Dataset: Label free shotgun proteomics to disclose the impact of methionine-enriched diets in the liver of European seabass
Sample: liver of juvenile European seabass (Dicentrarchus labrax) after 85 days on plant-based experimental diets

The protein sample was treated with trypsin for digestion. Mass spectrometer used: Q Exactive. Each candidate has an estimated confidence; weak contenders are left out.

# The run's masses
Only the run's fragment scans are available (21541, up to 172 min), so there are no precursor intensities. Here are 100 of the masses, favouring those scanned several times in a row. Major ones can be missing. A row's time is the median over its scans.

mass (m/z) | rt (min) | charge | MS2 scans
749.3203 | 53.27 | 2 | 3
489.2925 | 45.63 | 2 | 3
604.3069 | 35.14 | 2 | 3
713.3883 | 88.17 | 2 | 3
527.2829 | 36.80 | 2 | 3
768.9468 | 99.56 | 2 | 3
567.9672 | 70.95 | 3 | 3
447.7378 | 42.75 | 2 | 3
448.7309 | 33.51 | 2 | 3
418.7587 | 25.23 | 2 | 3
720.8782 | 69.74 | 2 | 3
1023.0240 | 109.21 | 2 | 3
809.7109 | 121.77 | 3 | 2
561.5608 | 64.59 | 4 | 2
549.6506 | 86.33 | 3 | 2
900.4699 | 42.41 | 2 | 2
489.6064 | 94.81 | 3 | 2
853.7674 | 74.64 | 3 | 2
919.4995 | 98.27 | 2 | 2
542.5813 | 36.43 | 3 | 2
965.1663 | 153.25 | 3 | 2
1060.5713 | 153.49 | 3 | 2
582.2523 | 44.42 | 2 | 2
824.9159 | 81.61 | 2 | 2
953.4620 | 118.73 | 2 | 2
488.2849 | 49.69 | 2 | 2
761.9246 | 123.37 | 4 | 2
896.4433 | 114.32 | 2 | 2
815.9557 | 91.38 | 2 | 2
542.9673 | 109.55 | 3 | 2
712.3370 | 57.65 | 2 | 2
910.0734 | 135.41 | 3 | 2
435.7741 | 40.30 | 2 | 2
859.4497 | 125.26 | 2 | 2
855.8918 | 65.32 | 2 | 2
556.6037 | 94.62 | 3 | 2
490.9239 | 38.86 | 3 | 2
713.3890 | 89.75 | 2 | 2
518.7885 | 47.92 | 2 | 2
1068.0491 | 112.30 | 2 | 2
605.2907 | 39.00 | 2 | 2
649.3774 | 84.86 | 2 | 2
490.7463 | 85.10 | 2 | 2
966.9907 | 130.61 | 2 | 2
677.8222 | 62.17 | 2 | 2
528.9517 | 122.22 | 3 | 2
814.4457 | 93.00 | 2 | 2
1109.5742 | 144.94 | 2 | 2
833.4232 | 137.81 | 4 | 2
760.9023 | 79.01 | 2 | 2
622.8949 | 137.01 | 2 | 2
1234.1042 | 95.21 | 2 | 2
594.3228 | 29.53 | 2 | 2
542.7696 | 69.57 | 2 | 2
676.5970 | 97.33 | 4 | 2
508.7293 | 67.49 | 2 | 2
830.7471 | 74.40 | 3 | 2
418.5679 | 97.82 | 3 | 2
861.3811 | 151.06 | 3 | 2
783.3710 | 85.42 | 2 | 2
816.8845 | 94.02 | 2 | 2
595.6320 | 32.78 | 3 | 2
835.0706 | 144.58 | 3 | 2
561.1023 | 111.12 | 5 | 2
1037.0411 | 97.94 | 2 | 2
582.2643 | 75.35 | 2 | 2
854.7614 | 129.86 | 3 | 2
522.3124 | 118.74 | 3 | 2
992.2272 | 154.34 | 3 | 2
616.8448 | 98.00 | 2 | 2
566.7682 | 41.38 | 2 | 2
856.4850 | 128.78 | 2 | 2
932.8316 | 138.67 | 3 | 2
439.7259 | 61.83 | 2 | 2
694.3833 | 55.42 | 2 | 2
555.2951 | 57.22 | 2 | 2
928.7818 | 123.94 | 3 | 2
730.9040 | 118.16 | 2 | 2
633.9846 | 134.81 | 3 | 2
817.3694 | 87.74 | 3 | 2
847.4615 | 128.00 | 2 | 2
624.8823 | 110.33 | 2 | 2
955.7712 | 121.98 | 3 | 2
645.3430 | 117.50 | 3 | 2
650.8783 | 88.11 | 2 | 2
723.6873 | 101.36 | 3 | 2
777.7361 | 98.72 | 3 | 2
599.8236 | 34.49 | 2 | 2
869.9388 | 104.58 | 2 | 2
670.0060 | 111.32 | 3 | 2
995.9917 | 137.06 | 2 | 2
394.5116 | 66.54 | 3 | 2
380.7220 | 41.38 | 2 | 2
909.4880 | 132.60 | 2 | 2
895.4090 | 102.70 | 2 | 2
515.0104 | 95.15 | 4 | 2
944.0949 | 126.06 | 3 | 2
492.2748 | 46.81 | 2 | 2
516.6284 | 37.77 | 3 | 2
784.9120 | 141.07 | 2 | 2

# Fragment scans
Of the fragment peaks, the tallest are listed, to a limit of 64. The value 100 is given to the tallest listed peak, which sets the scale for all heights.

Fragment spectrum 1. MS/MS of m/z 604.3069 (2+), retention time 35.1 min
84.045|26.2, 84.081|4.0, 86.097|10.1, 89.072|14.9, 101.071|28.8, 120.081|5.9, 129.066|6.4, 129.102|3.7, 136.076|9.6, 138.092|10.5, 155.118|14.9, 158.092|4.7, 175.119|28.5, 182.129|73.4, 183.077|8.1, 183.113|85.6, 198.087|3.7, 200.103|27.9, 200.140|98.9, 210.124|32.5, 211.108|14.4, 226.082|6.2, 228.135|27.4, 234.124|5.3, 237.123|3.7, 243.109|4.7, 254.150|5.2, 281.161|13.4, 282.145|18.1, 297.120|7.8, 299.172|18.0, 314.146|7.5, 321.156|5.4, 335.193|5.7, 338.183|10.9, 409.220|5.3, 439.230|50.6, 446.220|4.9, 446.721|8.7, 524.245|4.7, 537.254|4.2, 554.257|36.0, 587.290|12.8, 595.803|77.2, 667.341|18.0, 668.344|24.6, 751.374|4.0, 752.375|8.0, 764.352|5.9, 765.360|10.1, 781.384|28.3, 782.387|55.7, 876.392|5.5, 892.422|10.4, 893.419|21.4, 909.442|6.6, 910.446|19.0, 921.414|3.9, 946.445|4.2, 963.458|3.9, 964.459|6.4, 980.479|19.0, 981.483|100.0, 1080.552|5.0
Best candidate: QVAQNLDTYR [almost certain, 99%]
Source protein: Multifunctional fusion protein (A0A8P4G655)
Assigned peaks: 175.119 = y1, 338.183 = y2, 439.230 = y3, 554.257 = y4, 667.341 = y5, 781.384 = y6, 909.442 = y7, 980.479 = y8, 228.135 = b2, 299.172 = b3, 158.092 = y1-NH3, 321.156 = y2-NH3, 764.352 = y6-NH3, 892.422 = y7-NH3, 446.220 = y7-H2O++, 963.458 = y8-NH3, 210.124 = b2-H2O, 211.108 = b2-NH3, 281.161 = b3-H2O, 282.145 = b3-NH3, 409.220 = b4-H2O, 524.245 = b5-NH3, 751.374 = b7-H2O, 101.071 = a1, 200.140 = a2, 200.103 = int. AQ, 243.109 = int. QN, 314.146 = int. AQN, 84.045 = imm Q-NH3, 86.097 = imm L/I, 136.076 = imm Y

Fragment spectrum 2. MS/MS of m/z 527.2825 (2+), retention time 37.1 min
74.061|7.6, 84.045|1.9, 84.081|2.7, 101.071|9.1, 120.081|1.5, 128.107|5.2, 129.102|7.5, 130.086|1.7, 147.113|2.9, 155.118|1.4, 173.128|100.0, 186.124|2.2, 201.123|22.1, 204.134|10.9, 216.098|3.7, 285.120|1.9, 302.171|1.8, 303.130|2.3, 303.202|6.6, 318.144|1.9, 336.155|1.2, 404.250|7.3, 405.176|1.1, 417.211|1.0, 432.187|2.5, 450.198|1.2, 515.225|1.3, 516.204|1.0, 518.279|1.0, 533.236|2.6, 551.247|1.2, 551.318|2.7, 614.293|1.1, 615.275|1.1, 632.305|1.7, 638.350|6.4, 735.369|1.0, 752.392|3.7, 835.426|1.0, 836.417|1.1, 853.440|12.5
Best candidate: TVTNSFTVGK [almost certain, 99%]
Source protein: Cytosolic fatty-acid binding proteins domain-containing protein (A0A8C4E9B1)
Assigned peaks: 147.113 = y1, 204.134 = y2, 303.202 = y3, 404.250 = y4, 551.318 = y5, 638.350 = y6, 752.392 = y7, 853.440 = y8, 201.123 = b2, 302.171 = b3, 129.102 = y1-H2O, 130.086 = y1-NH3, 186.124 = y2-H2O, 735.369 = y7-NH3, 835.426 = y8-H2O, 836.417 = y8-NH3, 632.305 = b6-H2O, 74.061 = a1, 173.128 = a2, 518.279 = prec-H2O++, 216.098 = int. TN, 285.120 = int. TNS-H2O, 303.130 = int. TNS, 318.144 = int. SFT-H2O, 336.155 = int. SFT, 450.198 = int. TNSF, 84.081 = imm K-NH3, 120.081 = imm F

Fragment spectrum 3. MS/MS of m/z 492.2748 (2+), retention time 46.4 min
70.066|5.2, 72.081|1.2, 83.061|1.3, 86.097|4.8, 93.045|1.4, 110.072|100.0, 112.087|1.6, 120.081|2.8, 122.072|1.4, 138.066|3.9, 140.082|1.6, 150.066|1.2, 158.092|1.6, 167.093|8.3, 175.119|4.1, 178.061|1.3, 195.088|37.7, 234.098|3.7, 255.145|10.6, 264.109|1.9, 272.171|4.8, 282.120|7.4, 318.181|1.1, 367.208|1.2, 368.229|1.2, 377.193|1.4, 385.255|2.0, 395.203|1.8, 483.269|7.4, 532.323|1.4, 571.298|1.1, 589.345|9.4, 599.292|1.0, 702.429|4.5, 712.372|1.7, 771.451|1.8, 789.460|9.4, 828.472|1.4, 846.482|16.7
Best candidate: HGSLGFLPR [almost certain, 99%]
Source protein: Large ribosomal subunit protein uL3 (rpl3, A0A8C4I257)
Assigned peaks: 175.119 = y1, 272.171 = y2, 385.255 = y3, 532.323 = y4, 589.345 = y5, 702.429 = y6, 789.460 = y7, 846.482 = y8, 195.088 = b2, 282.120 = b3, 395.203 = b4, 599.292 = b6, 712.372 = b7, 158.092 = y1-NH3, 255.145 = y2-NH3, 368.229 = y3-NH3, 771.451 = y7-H2O, 828.472 = y8-H2O, 264.109 = b3-H2O, 377.193 = b4-H2O, 167.093 = a2, 367.208 = a4, 571.298 = a6, 483.269 = prec-H2O++, 318.181 = int. LGF, 70.066 = imm P, 86.097 = imm L/I, 110.072 = imm H, 112.087 = imm R-NH3, 120.081 = imm F

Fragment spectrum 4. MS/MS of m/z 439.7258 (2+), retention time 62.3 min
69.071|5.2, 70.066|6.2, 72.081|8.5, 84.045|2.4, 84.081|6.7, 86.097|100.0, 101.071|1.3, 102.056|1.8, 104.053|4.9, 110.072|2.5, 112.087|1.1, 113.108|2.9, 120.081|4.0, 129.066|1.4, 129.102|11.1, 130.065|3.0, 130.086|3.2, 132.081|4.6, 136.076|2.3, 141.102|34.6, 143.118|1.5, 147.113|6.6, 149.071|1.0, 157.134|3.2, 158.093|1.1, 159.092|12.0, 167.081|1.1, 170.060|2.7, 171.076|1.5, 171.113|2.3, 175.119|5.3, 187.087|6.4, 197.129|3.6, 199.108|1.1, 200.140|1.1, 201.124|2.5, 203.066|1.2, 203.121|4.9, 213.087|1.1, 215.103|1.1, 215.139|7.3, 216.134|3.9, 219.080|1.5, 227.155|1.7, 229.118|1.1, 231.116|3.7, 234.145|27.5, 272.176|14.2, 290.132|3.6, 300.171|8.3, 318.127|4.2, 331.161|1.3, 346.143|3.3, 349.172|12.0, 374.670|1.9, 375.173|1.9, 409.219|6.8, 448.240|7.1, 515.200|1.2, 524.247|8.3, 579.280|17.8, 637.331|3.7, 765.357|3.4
Best candidate: IWMVDSK [almost certain, 99%]
Source protein: Malic enzyme (me1, A0A8C4ECX1)
Assigned peaks: 147.113 = y1, 234.145 = y2, 349.172 = y3, 448.240 = y4, 579.280 = y5, 765.357 = y6, 300.171 = b2, 129.102 = y1-H2O, 130.086 = y1-NH3, 216.134 = y2-H2O, 331.161 = y3-H2O, 374.670 = y6-NH3++, 272.176 = a2, 203.066 = int. DS, 203.121 = int. MV-CO, 215.103 = int. VD, 231.116 = int. MV, 290.132 = int. WM-CO, 318.127 = int. WM, 346.143 = int. MVD, 72.081 = imm V, 84.081 = imm K-NH3, 86.097 = imm L/I, 104.053 = imm M, 159.092 = imm W

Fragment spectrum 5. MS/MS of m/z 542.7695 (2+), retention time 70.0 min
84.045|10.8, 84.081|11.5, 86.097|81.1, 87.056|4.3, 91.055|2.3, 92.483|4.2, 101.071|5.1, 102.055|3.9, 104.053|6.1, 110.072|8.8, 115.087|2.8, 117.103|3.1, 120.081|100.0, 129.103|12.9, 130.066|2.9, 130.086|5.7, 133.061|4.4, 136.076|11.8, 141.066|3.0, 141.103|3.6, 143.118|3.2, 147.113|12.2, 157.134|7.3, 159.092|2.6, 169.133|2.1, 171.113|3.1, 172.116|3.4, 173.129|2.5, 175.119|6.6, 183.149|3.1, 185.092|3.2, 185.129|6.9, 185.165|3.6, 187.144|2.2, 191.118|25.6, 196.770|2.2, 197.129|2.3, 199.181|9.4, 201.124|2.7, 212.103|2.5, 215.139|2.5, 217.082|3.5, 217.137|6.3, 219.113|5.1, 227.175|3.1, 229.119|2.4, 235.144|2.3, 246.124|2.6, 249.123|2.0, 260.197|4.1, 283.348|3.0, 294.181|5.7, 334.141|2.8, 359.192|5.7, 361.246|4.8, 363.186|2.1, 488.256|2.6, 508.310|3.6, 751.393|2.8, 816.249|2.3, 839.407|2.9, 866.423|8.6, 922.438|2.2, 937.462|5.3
Best candidate: FADENFTLK [almost certain, 99%]
Source protein: Peptidyl-prolyl cis-trans isomerase (ppiaa, A0A8P4GLS2)
Assigned peaks: 147.113 = y1, 260.197 = y2, 361.246 = y3, 508.310 = y4, 751.393 = y6, 866.423 = y7, 937.462 = y8, 219.113 = b2, 334.141 = b3, 129.103 = y1-H2O, 130.086 = y1-NH3, 191.118 = a2, 187.144 = int. TL-CO, 197.129 = int. TL-H2O, 215.139 = int. TL, 249.123 = int. FT, 84.045 = imm E-H2O, 84.081 = imm K-NH3, 86.097 = imm L/I, 87.056 = imm N, 102.055 = imm E, 120.081 = imm F

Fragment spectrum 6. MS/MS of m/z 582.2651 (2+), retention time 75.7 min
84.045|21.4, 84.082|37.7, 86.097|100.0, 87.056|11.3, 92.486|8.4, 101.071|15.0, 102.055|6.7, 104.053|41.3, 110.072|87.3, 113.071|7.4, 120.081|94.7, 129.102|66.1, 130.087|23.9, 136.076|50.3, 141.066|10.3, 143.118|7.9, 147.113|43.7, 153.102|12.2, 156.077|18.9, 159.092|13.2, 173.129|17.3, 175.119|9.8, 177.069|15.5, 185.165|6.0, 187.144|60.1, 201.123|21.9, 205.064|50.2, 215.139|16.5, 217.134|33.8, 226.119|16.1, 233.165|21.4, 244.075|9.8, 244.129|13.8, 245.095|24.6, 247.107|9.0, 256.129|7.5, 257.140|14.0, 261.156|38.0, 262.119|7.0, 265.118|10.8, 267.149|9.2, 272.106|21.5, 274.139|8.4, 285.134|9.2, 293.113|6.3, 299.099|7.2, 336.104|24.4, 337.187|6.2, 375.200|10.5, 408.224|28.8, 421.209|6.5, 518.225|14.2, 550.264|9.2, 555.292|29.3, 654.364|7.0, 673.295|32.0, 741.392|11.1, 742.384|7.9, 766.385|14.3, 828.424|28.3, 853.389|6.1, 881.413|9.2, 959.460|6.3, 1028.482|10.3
Best candidate: M[Oxidation]GMSSVFFNK [almost certain, 99%]
Source protein: 10-formyltetrahydrofolate dehydrogenase (aldh1l1, A0A8P4KKV0)
Assigned peaks: 147.113 = y1, 261.156 = y2, 408.224 = y3, 555.292 = y4, 654.364 = y5, 741.392 = y6, 828.424 = y7, 959.460 = y8, 205.064 = b2, 336.104 = b3, 129.102 = y1-H2O, 130.087 = y1-NH3, 244.129 = y2-NH3, 141.066 = b2-CH4SO, 272.106 = b3-CH4SO, 177.069 = a2, 550.264 = prec-CH4SO++, 256.129 = int. SSV-H2O, 274.139 = int. SSV, 421.209 = int. SSVF, 84.082 = imm K-NH3, 87.056 = imm N, 104.053 = imm M, 120.081 = imm F

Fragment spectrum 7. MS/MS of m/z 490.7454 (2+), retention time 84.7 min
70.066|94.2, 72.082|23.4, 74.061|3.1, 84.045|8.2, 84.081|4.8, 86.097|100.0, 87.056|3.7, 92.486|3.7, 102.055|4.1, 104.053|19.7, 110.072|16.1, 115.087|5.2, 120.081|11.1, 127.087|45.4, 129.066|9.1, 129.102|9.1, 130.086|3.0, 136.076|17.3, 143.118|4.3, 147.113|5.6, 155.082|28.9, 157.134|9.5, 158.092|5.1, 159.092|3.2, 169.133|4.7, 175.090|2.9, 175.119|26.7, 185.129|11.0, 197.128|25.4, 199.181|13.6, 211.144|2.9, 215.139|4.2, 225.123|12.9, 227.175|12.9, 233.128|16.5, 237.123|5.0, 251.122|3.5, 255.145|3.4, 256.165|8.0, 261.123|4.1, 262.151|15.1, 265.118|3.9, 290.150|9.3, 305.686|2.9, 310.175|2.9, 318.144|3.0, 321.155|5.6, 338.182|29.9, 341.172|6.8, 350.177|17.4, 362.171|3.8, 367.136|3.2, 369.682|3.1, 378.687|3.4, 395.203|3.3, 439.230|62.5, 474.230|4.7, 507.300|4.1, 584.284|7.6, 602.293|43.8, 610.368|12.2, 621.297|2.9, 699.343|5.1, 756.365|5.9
Best candidate: [Gln->pyro-Glu]-QIGPYTYR [almost certain, 99%]
Source protein: Lysosome membrane protein 2 (scarb2a, A0A8C4DEG6)
Assigned peaks: 175.119 = y1, 338.182 = y2, 439.230 = y3, 602.293 = y4, 699.343 = y5, 350.177 = y5++, 756.365 = y6, 378.687 = y6++, 225.123 = b2, 158.092 = y1-NH3, 321.155 = y2-NH3, 584.284 = y4-H2O, 341.172 = y5-H2O++, 369.682 = y6-H2O++, 265.118 = b3-NH3, 362.171 = b4-NH3, 84.045 = a1, 197.128 = a2, 127.087 = int. GP-CO, 155.082 = int. GP, 233.128 = int. PY-CO, 261.123 = int. PY, 318.144 = int. GPY, 70.066 = imm P, 74.061 = imm T, 86.097 = imm L/I, 136.076 = imm Y

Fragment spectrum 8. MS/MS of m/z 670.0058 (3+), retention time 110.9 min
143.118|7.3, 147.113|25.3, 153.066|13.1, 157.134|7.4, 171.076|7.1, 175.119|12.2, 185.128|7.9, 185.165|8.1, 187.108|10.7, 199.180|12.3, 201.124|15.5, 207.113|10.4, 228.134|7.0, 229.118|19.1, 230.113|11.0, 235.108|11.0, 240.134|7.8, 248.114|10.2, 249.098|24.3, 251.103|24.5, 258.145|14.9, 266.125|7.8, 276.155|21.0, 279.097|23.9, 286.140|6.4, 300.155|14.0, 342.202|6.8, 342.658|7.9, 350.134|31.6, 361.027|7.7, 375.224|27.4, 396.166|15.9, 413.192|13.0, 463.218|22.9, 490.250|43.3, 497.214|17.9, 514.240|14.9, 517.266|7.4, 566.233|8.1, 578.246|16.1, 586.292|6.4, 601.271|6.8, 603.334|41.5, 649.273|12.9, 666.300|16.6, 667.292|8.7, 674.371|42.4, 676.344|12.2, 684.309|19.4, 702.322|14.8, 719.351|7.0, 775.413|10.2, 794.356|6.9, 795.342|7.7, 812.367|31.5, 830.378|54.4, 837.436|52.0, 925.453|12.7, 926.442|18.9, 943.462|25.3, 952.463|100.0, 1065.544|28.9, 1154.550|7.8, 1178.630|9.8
Best candidate: QHFTSTQLLDYALDVEK [almost certain, 99%]
Source protein: ATP-citrate synthase (A0A8C4HXR0)
Assigned peaks: 147.113 = y1, 276.155 = y2, 375.224 = y3, 490.250 = y4, 603.334 = y5, 674.371 = y6, 837.436 = y7, 952.463 = y8, 1065.544 = y9, 1178.630 = y10, 266.125 = b2, 413.192 = b3, 514.240 = b4, 601.271 = b5, 702.322 = b6, 830.378 = b7, 943.462 = b8, 586.292 = b10++, 258.145 = y2-H2O, 248.114 = b2-H2O, 249.098 = b2-NH3, 396.166 = b3-NH3, 497.214 = b4-NH3, 684.309 = b6-H2O, 342.658 = b6-H2O++, 812.367 = b7-H2O, 925.453 = b8-H2O, 926.442 = b8-NH3, 1154.550 = b10-NH3, 157.134 = int. AL-CO, 185.128 = int. AL, 201.124 = int. LD-CO, 207.113 = int. YA-CO, 229.118 = int. LD, 230.113 = int. TQ, 235.108 = int. YA, 251.103 = int. DY-CO, 279.097 = int. DY, 300.155 = int. ALD, 342.202 = int. LLD, 350.134 = int. DYA, 463.218 = int. LDYA

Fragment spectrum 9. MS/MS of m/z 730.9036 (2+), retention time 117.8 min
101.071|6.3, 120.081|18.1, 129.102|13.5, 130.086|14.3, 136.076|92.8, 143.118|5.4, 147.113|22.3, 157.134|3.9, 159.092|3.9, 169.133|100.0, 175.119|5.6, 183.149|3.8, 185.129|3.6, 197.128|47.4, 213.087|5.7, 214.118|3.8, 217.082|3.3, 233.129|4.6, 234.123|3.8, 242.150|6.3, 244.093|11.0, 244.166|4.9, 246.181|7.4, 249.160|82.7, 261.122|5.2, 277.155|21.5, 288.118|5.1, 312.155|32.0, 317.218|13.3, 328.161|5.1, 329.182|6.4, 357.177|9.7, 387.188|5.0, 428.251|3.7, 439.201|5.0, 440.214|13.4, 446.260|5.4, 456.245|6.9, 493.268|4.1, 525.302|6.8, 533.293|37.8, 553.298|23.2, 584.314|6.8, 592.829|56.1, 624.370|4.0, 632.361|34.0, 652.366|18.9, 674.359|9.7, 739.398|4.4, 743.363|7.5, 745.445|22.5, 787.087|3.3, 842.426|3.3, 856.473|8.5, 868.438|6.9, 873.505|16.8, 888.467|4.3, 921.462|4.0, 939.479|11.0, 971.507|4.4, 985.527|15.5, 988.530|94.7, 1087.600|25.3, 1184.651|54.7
Best candidate: IYPVDQLVSEAVK [almost certain, 99%]
Source protein: Enoyl-CoA hydratase, mitochondrial (echs1, A0A8C4DBT5)
Assigned peaks: 147.113 = y1, 246.181 = y2, 317.218 = y3, 446.260 = y4, 533.293 = y5, 632.361 = y6, 745.445 = y7, 873.505 = y8, 988.530 = y9, 1087.600 = y10, 1184.651 = y11, 592.829 = y11++, 674.359 = y12++, 277.155 = b2, 129.102 = y1-H2O, 130.086 = y1-NH3, 428.251 = y4-H2O, 856.473 = y8-NH3, 971.507 = y9-NH3, 584.314 = y11-NH3++, 249.160 = a2, 169.133 = int. PV-CO, 197.128 = int. PV, 217.082 = int. SE, 233.129 = int. YP-CO, 242.150 = int. QL, 244.093 = int. DQ, 261.122 = int. YP, 288.118 = int. SEA, 312.155 = int. PVD, 357.177 = int. DQL, 387.188 = int. VSEA, 440.214 = int. PVDQ, 456.245 = int. VDQL, 553.298 = int. PVDQL, 652.366 = int. PVDQLV, 101.071 = imm Q, 136.076 = imm Y

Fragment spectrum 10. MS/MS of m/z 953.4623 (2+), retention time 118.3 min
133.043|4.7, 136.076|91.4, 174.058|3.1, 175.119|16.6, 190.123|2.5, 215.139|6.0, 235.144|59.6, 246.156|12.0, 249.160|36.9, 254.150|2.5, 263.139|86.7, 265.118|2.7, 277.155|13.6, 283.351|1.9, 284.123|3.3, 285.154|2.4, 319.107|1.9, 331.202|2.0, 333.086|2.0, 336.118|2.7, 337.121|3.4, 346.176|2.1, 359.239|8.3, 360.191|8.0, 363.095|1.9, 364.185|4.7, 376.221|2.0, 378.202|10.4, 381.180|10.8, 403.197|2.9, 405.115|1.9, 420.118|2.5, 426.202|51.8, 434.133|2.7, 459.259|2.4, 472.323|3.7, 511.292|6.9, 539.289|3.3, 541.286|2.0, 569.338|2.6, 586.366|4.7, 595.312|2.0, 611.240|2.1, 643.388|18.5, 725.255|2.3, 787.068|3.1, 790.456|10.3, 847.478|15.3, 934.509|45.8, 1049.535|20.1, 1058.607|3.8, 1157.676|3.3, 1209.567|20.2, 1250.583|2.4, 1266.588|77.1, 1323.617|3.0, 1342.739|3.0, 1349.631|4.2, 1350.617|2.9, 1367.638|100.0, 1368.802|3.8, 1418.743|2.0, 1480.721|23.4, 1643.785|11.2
Best candidate: YVYITGC[Carbamidomethyl]DSGFGNLLAR [almost certain, 99%]
Source protein: Retinol dehydrogenase 3 (LOC127378845, A0A8C4HDH0)
Assigned peaks: 175.119 = y1, 246.156 = y2, 359.239 = y3, 472.323 = y4, 586.366 = y5, 643.388 = y6, 790.456 = y7, 847.478 = y8, 934.509 = y9, 1049.535 = y10, 1209.567 = y11, 1266.588 = y12, 1367.638 = y13, 1480.721 = y14, 1643.785 = y15, 263.139 = b2, 426.202 = b3, 539.289 = b4, 569.338 = y5-NH3, 1349.631 = y13-H2O, 1350.617 = y13-NH3, 235.144 = a2, 511.292 = a4, 215.139 = int. IT, 249.160 = int. YI-CO, 277.155 = int. YI, 285.154 = int. GNL, 319.107 = int. TGC[Carbamidomethyl], 333.086 = int. GC[Carbamidomethyl]D, 360.191 = int. YIT-H2O, 363.095 = int. C[Carbamidomethyl]DS, 376.221 = int. VYI, 378.202 = int. YIT, 420.118 = int. GC[Carbamidomethyl]DS, 434.133 = int. TGC[Carbamidomethyl]D, 133.043 = imm C(cam), 136.076 = imm Y

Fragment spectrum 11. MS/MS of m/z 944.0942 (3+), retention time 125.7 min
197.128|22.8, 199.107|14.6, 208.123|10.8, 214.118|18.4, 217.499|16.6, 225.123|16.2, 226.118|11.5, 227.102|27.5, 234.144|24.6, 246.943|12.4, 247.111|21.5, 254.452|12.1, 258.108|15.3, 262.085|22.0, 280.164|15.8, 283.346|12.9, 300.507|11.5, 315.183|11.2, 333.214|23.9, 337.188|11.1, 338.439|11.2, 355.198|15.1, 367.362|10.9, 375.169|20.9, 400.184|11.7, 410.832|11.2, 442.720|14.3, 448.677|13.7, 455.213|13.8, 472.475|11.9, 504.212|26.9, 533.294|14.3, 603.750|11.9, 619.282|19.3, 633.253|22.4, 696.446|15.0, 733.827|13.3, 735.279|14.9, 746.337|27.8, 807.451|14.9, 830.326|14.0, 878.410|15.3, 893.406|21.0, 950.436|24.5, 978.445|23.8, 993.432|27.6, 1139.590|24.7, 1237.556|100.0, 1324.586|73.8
Best candidate: VM[Oxidation]QEEIFGPVTC[Carbamidomethyl]VSPFDTEDEAVSK [almost certain, 99%]
Source protein: 2-aminomuconic semialdehyde dehydrogenase (aldh8a1, A0A8C4E694)
Assigned peaks: 234.144 = y2, 333.214 = y3, 533.294 = y5, 878.410 = y8, 993.432 = y9, 1237.556 = y11, 619.282 = y11++, 1324.586 = y12, 247.111 = b2, 375.169 = b3, 504.212 = b4, 633.253 = b5, 746.337 = b6, 893.406 = b7, 950.436 = b8, 197.128 = int. PV, 258.108 = int. QE, 262.085 = int. TC[Carbamidomethyl], 355.198 = int. GPVT

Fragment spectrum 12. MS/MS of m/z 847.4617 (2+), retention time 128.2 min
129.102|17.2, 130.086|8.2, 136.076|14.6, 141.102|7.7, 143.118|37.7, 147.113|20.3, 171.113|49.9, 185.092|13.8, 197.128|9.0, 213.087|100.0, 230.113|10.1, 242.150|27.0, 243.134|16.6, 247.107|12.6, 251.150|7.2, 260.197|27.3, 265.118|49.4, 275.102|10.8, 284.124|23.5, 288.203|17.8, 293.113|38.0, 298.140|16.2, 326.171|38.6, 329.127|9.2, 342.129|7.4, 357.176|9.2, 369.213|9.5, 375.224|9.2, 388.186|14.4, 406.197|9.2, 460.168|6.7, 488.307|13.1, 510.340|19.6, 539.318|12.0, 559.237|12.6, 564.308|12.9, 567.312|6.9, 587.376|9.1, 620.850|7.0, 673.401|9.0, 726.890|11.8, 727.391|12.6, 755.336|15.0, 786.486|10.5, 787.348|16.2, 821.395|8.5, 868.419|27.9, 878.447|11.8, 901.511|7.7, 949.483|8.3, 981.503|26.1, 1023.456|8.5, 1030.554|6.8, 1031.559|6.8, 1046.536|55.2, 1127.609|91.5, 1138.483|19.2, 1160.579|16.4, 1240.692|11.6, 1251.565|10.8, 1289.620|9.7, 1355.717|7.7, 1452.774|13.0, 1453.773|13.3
Best candidate: NLEPLFETYLSVLR [highly likely, 90%]
Assigned peaks: 288.203 = y2, 1127.609 = y9, 564.308 = y9++, 1240.692 = y10, 620.850 = y10++, 357.176 = b3, 567.312 = b5, 539.318 = a5, 136.076 = imm Y
Likely also present: DSLQIDSDWTMDIR/2 at m/z 847.89, with 821.395 = y6, 1023.456 = y8, 1138.483 = y9, 1251.565 = y10

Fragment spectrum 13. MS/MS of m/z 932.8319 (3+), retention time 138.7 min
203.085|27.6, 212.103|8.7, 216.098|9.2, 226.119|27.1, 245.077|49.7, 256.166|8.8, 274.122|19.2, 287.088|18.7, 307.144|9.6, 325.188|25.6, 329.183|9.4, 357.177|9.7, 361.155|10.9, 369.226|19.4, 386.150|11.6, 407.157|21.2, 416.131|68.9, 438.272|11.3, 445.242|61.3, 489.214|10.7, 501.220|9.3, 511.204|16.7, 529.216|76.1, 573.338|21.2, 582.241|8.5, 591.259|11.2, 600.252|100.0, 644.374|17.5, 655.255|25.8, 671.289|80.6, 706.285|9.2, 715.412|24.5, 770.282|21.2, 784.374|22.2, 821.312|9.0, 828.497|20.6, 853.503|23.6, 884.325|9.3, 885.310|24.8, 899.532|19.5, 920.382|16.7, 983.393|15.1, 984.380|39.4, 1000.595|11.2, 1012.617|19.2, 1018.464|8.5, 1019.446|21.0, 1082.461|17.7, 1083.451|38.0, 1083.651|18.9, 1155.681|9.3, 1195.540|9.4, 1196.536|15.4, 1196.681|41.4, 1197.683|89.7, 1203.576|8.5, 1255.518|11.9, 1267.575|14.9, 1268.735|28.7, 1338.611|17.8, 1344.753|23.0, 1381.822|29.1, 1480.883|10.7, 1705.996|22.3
Best candidate: MAASQLESLC[Carbamidomethyl]PQVINAALALAAKPNSK [almost certain, 99%]
Source protein: Catenin alpha-1 (A0A8C4HU34)
Assigned peaks: 445.242 = y4, 573.338 = y5, 644.374 = y6, 715.412 = y7, 828.497 = y8, 899.532 = y9, 1012.617 = y10, 1083.651 = y11, 1268.735 = y13, 1381.822 = y14, 1480.883 = y15, 1705.996 = y17, 853.503 = y17++, 203.085 = b2, 274.122 = b3, 361.155 = b4, 489.214 = b5, 256.166 = int. AAL, 325.188 = int. PQV, 329.183 = int. SQL, 386.150 = int. C[Carbamidomethyl]PQ, 438.272 = int. PQVI

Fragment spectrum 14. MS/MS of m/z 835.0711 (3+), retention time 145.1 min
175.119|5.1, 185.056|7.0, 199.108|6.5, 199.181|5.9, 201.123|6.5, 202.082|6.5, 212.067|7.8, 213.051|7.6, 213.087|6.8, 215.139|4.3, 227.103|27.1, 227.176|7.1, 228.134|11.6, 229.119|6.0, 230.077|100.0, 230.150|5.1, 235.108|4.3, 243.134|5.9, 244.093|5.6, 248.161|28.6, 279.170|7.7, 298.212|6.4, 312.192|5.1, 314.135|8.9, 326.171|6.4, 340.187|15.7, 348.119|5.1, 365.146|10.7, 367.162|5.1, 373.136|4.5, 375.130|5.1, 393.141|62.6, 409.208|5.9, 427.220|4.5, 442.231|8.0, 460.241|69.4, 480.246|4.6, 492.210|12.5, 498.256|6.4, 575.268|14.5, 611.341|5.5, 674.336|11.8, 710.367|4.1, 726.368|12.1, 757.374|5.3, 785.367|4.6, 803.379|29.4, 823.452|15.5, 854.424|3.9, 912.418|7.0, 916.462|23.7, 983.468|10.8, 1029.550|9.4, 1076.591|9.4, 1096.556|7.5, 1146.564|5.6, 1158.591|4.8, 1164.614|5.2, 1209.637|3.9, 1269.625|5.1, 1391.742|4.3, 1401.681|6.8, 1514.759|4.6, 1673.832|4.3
Best candidate: DNYVPEISALDQELIEVDPDTK [almost certain, 99%]
Source protein: Small ribosomal subunit protein eS17 (LOC127351145, A0A8C4I140)
Assigned peaks: 248.161 = y2, 460.241 = y4, 575.268 = y5, 674.336 = y6, 803.379 = y7, 916.462 = y8, 1029.550 = y9, 1158.591 = y10, 1401.681 = y12, 1514.759 = y13, 230.077 = b2, 393.141 = b3, 492.210 = b4, 230.150 = y2-H2O, 442.231 = y4-H2O, 785.367 = y7-H2O, 1269.625 = y11-NH3, 212.067 = b2-H2O, 213.051 = b2-NH3, 375.130 = b3-H2O, 202.082 = a2, 365.146 = a3, 199.108 = int. PE-CO, 199.181 = int. LI-CO, 201.123 = int. IS, 213.087 = int. DP, 215.139 = int. EI-CO, 227.103 = int. PE, 227.176 = int. LI, 229.119 = int. LD, 243.134 = int. EI, 244.093 = int. DQ, 314.135 = int. PDT, 326.171 = int. VPE, 340.187 = int. PEI, 373.136 = int. DQE, 427.220 = int. PEIS, 498.256 = int. PEISA, 611.341 = int. PEISAL

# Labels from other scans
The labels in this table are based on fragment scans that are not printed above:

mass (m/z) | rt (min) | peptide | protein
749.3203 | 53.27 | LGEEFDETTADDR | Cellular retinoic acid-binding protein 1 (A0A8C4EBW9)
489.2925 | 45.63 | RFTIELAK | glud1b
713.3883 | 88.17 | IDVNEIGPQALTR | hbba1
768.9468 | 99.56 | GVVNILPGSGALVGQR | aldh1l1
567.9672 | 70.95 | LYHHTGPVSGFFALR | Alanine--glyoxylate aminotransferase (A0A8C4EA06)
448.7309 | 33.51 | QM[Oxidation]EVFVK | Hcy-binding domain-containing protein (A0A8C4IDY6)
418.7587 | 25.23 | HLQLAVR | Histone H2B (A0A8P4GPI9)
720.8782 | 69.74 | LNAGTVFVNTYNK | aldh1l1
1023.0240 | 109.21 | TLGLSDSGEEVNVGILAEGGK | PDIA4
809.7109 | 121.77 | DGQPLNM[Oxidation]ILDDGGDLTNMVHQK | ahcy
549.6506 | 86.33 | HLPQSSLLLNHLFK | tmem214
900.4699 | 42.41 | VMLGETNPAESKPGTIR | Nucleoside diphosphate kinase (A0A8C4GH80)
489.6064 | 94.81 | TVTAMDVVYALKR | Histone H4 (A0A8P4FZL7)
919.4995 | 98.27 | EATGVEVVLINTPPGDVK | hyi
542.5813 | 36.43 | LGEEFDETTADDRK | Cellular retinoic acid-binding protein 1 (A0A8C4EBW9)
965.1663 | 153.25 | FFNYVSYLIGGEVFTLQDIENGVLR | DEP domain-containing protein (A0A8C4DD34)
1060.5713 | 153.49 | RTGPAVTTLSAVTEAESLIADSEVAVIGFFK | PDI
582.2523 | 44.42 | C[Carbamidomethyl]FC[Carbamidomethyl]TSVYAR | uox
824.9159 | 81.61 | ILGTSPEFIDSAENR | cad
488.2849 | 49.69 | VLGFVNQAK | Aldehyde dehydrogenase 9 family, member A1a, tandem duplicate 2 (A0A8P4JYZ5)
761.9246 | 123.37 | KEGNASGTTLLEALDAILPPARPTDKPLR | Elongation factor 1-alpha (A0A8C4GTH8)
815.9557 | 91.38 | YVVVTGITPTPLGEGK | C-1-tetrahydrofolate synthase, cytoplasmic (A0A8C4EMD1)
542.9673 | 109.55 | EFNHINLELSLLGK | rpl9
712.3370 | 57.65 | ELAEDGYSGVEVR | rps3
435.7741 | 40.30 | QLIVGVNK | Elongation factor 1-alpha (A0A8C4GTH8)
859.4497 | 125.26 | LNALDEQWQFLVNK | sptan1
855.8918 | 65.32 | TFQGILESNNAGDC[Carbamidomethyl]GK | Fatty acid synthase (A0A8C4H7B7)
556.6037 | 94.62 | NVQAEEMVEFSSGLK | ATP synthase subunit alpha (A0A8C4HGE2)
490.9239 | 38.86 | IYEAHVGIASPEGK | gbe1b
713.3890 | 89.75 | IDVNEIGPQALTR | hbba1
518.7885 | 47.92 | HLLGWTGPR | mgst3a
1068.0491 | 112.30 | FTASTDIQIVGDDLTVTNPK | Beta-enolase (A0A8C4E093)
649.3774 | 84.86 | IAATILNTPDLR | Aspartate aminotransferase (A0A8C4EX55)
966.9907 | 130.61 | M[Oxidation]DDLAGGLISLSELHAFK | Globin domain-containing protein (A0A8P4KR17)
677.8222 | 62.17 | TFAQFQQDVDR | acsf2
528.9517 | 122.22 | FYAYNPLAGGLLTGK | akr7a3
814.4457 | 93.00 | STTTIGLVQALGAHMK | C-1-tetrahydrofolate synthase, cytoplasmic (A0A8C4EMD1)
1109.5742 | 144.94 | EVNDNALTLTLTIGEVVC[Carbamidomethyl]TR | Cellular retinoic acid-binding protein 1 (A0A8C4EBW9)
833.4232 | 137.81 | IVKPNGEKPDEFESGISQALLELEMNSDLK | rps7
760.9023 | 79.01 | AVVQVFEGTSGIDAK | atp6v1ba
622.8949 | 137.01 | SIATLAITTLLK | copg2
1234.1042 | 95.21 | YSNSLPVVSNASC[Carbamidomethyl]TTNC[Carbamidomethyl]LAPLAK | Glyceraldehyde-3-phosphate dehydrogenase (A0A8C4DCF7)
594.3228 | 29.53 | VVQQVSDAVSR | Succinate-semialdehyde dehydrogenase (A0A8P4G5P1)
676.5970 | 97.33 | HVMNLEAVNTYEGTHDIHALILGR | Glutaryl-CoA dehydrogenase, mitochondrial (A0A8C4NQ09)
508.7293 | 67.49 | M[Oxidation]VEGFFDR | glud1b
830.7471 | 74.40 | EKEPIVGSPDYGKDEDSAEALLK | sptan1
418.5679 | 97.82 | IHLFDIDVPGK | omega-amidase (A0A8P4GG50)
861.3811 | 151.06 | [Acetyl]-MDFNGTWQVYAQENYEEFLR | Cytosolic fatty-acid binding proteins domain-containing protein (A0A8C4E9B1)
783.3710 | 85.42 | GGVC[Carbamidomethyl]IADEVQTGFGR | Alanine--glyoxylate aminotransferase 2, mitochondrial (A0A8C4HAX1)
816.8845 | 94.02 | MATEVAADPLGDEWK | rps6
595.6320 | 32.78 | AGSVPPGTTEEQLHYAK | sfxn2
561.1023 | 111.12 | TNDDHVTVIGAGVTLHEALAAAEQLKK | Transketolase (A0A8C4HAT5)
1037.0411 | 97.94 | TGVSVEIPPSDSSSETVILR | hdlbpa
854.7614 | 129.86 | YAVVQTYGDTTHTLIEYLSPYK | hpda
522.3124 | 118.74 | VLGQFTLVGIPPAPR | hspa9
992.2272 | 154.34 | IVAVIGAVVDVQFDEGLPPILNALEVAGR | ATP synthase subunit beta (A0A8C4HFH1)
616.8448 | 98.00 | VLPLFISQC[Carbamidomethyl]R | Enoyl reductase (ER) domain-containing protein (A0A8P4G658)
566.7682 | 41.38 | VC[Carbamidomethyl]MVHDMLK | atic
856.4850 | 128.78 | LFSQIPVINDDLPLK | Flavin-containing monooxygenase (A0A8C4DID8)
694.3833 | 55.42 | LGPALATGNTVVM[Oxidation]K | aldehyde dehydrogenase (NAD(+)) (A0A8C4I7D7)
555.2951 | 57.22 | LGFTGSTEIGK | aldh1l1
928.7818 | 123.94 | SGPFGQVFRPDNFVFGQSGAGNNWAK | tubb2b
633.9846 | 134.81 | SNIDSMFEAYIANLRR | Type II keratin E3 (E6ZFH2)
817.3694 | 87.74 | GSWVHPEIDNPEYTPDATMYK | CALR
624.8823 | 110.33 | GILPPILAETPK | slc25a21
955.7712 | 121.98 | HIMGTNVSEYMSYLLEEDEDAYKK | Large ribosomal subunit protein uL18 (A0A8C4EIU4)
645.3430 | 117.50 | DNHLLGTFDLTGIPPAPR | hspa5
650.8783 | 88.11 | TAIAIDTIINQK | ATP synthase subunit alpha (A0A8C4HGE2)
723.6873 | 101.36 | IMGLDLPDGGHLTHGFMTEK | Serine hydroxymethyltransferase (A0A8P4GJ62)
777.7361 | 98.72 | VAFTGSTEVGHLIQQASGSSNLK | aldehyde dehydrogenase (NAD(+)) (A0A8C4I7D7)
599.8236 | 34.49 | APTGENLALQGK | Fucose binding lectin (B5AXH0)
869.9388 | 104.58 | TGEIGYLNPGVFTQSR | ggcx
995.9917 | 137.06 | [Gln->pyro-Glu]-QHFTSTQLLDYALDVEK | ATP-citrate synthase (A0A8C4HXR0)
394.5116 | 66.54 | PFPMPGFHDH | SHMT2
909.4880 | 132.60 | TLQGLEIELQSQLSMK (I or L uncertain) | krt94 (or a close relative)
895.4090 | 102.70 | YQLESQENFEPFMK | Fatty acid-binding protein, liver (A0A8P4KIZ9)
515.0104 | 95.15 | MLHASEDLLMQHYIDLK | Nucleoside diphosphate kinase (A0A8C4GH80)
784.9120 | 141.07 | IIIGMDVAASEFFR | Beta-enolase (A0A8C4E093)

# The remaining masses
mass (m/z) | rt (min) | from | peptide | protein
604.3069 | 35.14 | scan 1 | QVAQNLDTYR | Multifunctional fusion protein (A0A8P4G655)
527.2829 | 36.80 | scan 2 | TVTNSFTVGK | Cytosolic fatty-acid binding proteins domain-containing protein (A0A8C4E9B1)
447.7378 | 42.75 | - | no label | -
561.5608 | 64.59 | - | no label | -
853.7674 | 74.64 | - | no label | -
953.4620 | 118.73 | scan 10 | YVYITGC[Carbamidomethyl]DSGFGNLLAR | Retinol dehydrogenase 3 (A0A8C4HDH0)
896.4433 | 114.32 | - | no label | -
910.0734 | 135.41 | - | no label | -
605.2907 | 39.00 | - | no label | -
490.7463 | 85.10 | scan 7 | [Gln->pyro-Glu]-QIGPYTYR | scarb2a
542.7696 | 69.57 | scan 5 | FADENFTLK | ppiaa
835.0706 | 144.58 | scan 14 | DNYVPEISALDQELIEVDPDTK | Small ribosomal subunit protein eS17 (A0A8C4I140)
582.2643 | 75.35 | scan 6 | M[Oxidation]GMSSVFFNK | aldh1l1
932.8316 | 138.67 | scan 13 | MAASQLESLC[Carbamidomethyl]PQVINAALALAAKPNSK | Catenin alpha-1 (A0A8C4HU34)
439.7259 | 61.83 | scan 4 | IWMVDSK | me1
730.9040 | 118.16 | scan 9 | IYPVDQLVSEAVK | echs1
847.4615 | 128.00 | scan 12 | NLEPLFETYLSVLR | -
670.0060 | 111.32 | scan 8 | QHFTSTQLLDYALDVEK | ATP-citrate synthase (A0A8C4HXR0)
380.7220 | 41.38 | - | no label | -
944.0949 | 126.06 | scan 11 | VM[Oxidation]QEEIFGPVTC[Carbamidomethyl]VSPFDTEDEAVSK | aldh8a1
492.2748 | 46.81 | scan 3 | HGSLGFLPR | rpl3
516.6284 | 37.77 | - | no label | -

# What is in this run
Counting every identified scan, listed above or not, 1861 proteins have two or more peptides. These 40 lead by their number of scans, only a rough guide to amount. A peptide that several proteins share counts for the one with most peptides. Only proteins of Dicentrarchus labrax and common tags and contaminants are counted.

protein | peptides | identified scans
Hcy-binding domain-containing protein (A0A8C4IDY6) | 28 | 186
Actin (Q6YI33) | 34 | 161
Glyceraldehyde-3-phosphate dehydrogenase (A0A8C4DCF7) | 26 | 150
glutamate dehydrogenase [NAD(P)(+)] (glud1b, A0A8C4IDJ8) | 48 | 126
Fatty acid synthase (A0A8C4H7B7) | 79 | 120
Spectrin alpha chain, non-erythrocytic 1 (sptan1, A0A8C4ER16) | 98 | 118
Elongation factor 1-alpha (LOC127358272, A0A8C4GTH8) | 27 | 113
10-formyltetrahydrofolate dehydrogenase (aldh1l1, A0A8P4KKV0) | 50 | 107
Ba1 globin, like (hbba1, A0A8C4DPK7) | 18 | 104
Clathrin heavy chain (cltca, A0A8P4G7Q3) | 72 | 100
Myosin-9 (LOC127357124, A0A8C4IEF8) | 73 | 93
acetyl-CoA carboxylase (acaca, A0A8C4HG19) | 73 | 90
Endoplasmin (A0A8C4HS86) | 38 | 88
Protein disulfide-isomerase (PDI, U3LS30) | 32 | 88
ATP-citrate synthase (A0A8C4HXR0) | 49 | 84
Beta-enolase (A0A8C4E093) | 23 | 84
ATP synthase subunit beta (LOC127378844, A0A8C4HFH1) | 32 | 82
Alpha-1,4 glucan phosphorylase (pygl, A0A8C4IMS3) | 44 | 77
Tubulin beta chain (tubb2b, A0A8P4FVI1) | 36 | 77
Aldehyde dehydrogenase 9 family, member A1a, tandem duplicate 2 (LOC127350611, A0A8P4JYZ5) | 28 | 74
Protein disulfide-isomerase (pdia3, A0A8C4DMZ4) | 34 | 73
aldehyde dehydrogenase (NAD(+)) (LOC127367446, A0A8C4I7D7) | 32 | 73
Fructose-bisphosphate aldolase (aldob, A0A8C4EGH7) | 19 | 71
phosphoenolpyruvate carboxykinase (GTP) (pck2, A0A8C4DW15) | 30 | 70
Homogentisate 1,2-dioxygenase (HGD, E6ZIJ5) | 29 | 70
Spectrin beta chain (sptbn2, A0A8C4DBY1) | 60 | 68
Globin domain-containing protein (LOC127357144, A0A8P4KR17) | 12 | 66
Cytosolic fatty-acid binding proteins domain-containing protein (A0A8C4E9B1) | 11 | 66
Dimethylglycine dehydrogenase, mitochondrial (dmgdh, A0A8C4DC00) | 37 | 65
Endoplasmic reticulum chaperone BIP (hspa5, A0A8C4DJ82) | 29 | 64
C-1-tetrahydrofolate synthase, cytoplasmic (A0A8C4EMD1) | 31 | 63
Heat shock protein 8 (A0A8P4KLS4) | 33 | 62
Actinin alpha 4 (actn4, A0A8C4H9R5) | 42 | 60
Elongation factor 2 (LOC127349691, A0A8C4GKB0) | 40 | 60
Pyruvate carboxylase (LOC127379184, A0A8C4HME9) | 35 | 59
UTP--glucose-1-phosphate uridylyltransferase (LOC127355046, A0A8P4GLJ1) | 34 | 59
ATP synthase subunit alpha (LOC127376068, A0A8C4HGE2) | 27 | 57
Vigilin (hdlbpa, A0A8C4IMB9) | 34 | 56
60 kDa heat shock protein, mitochondrial (hspd1, A0A8P4KN40) | 29 | 56
4-hydroxyphenylpyruvate dioxygenase (hpda, A0A8C4GVK9) | 22 | 56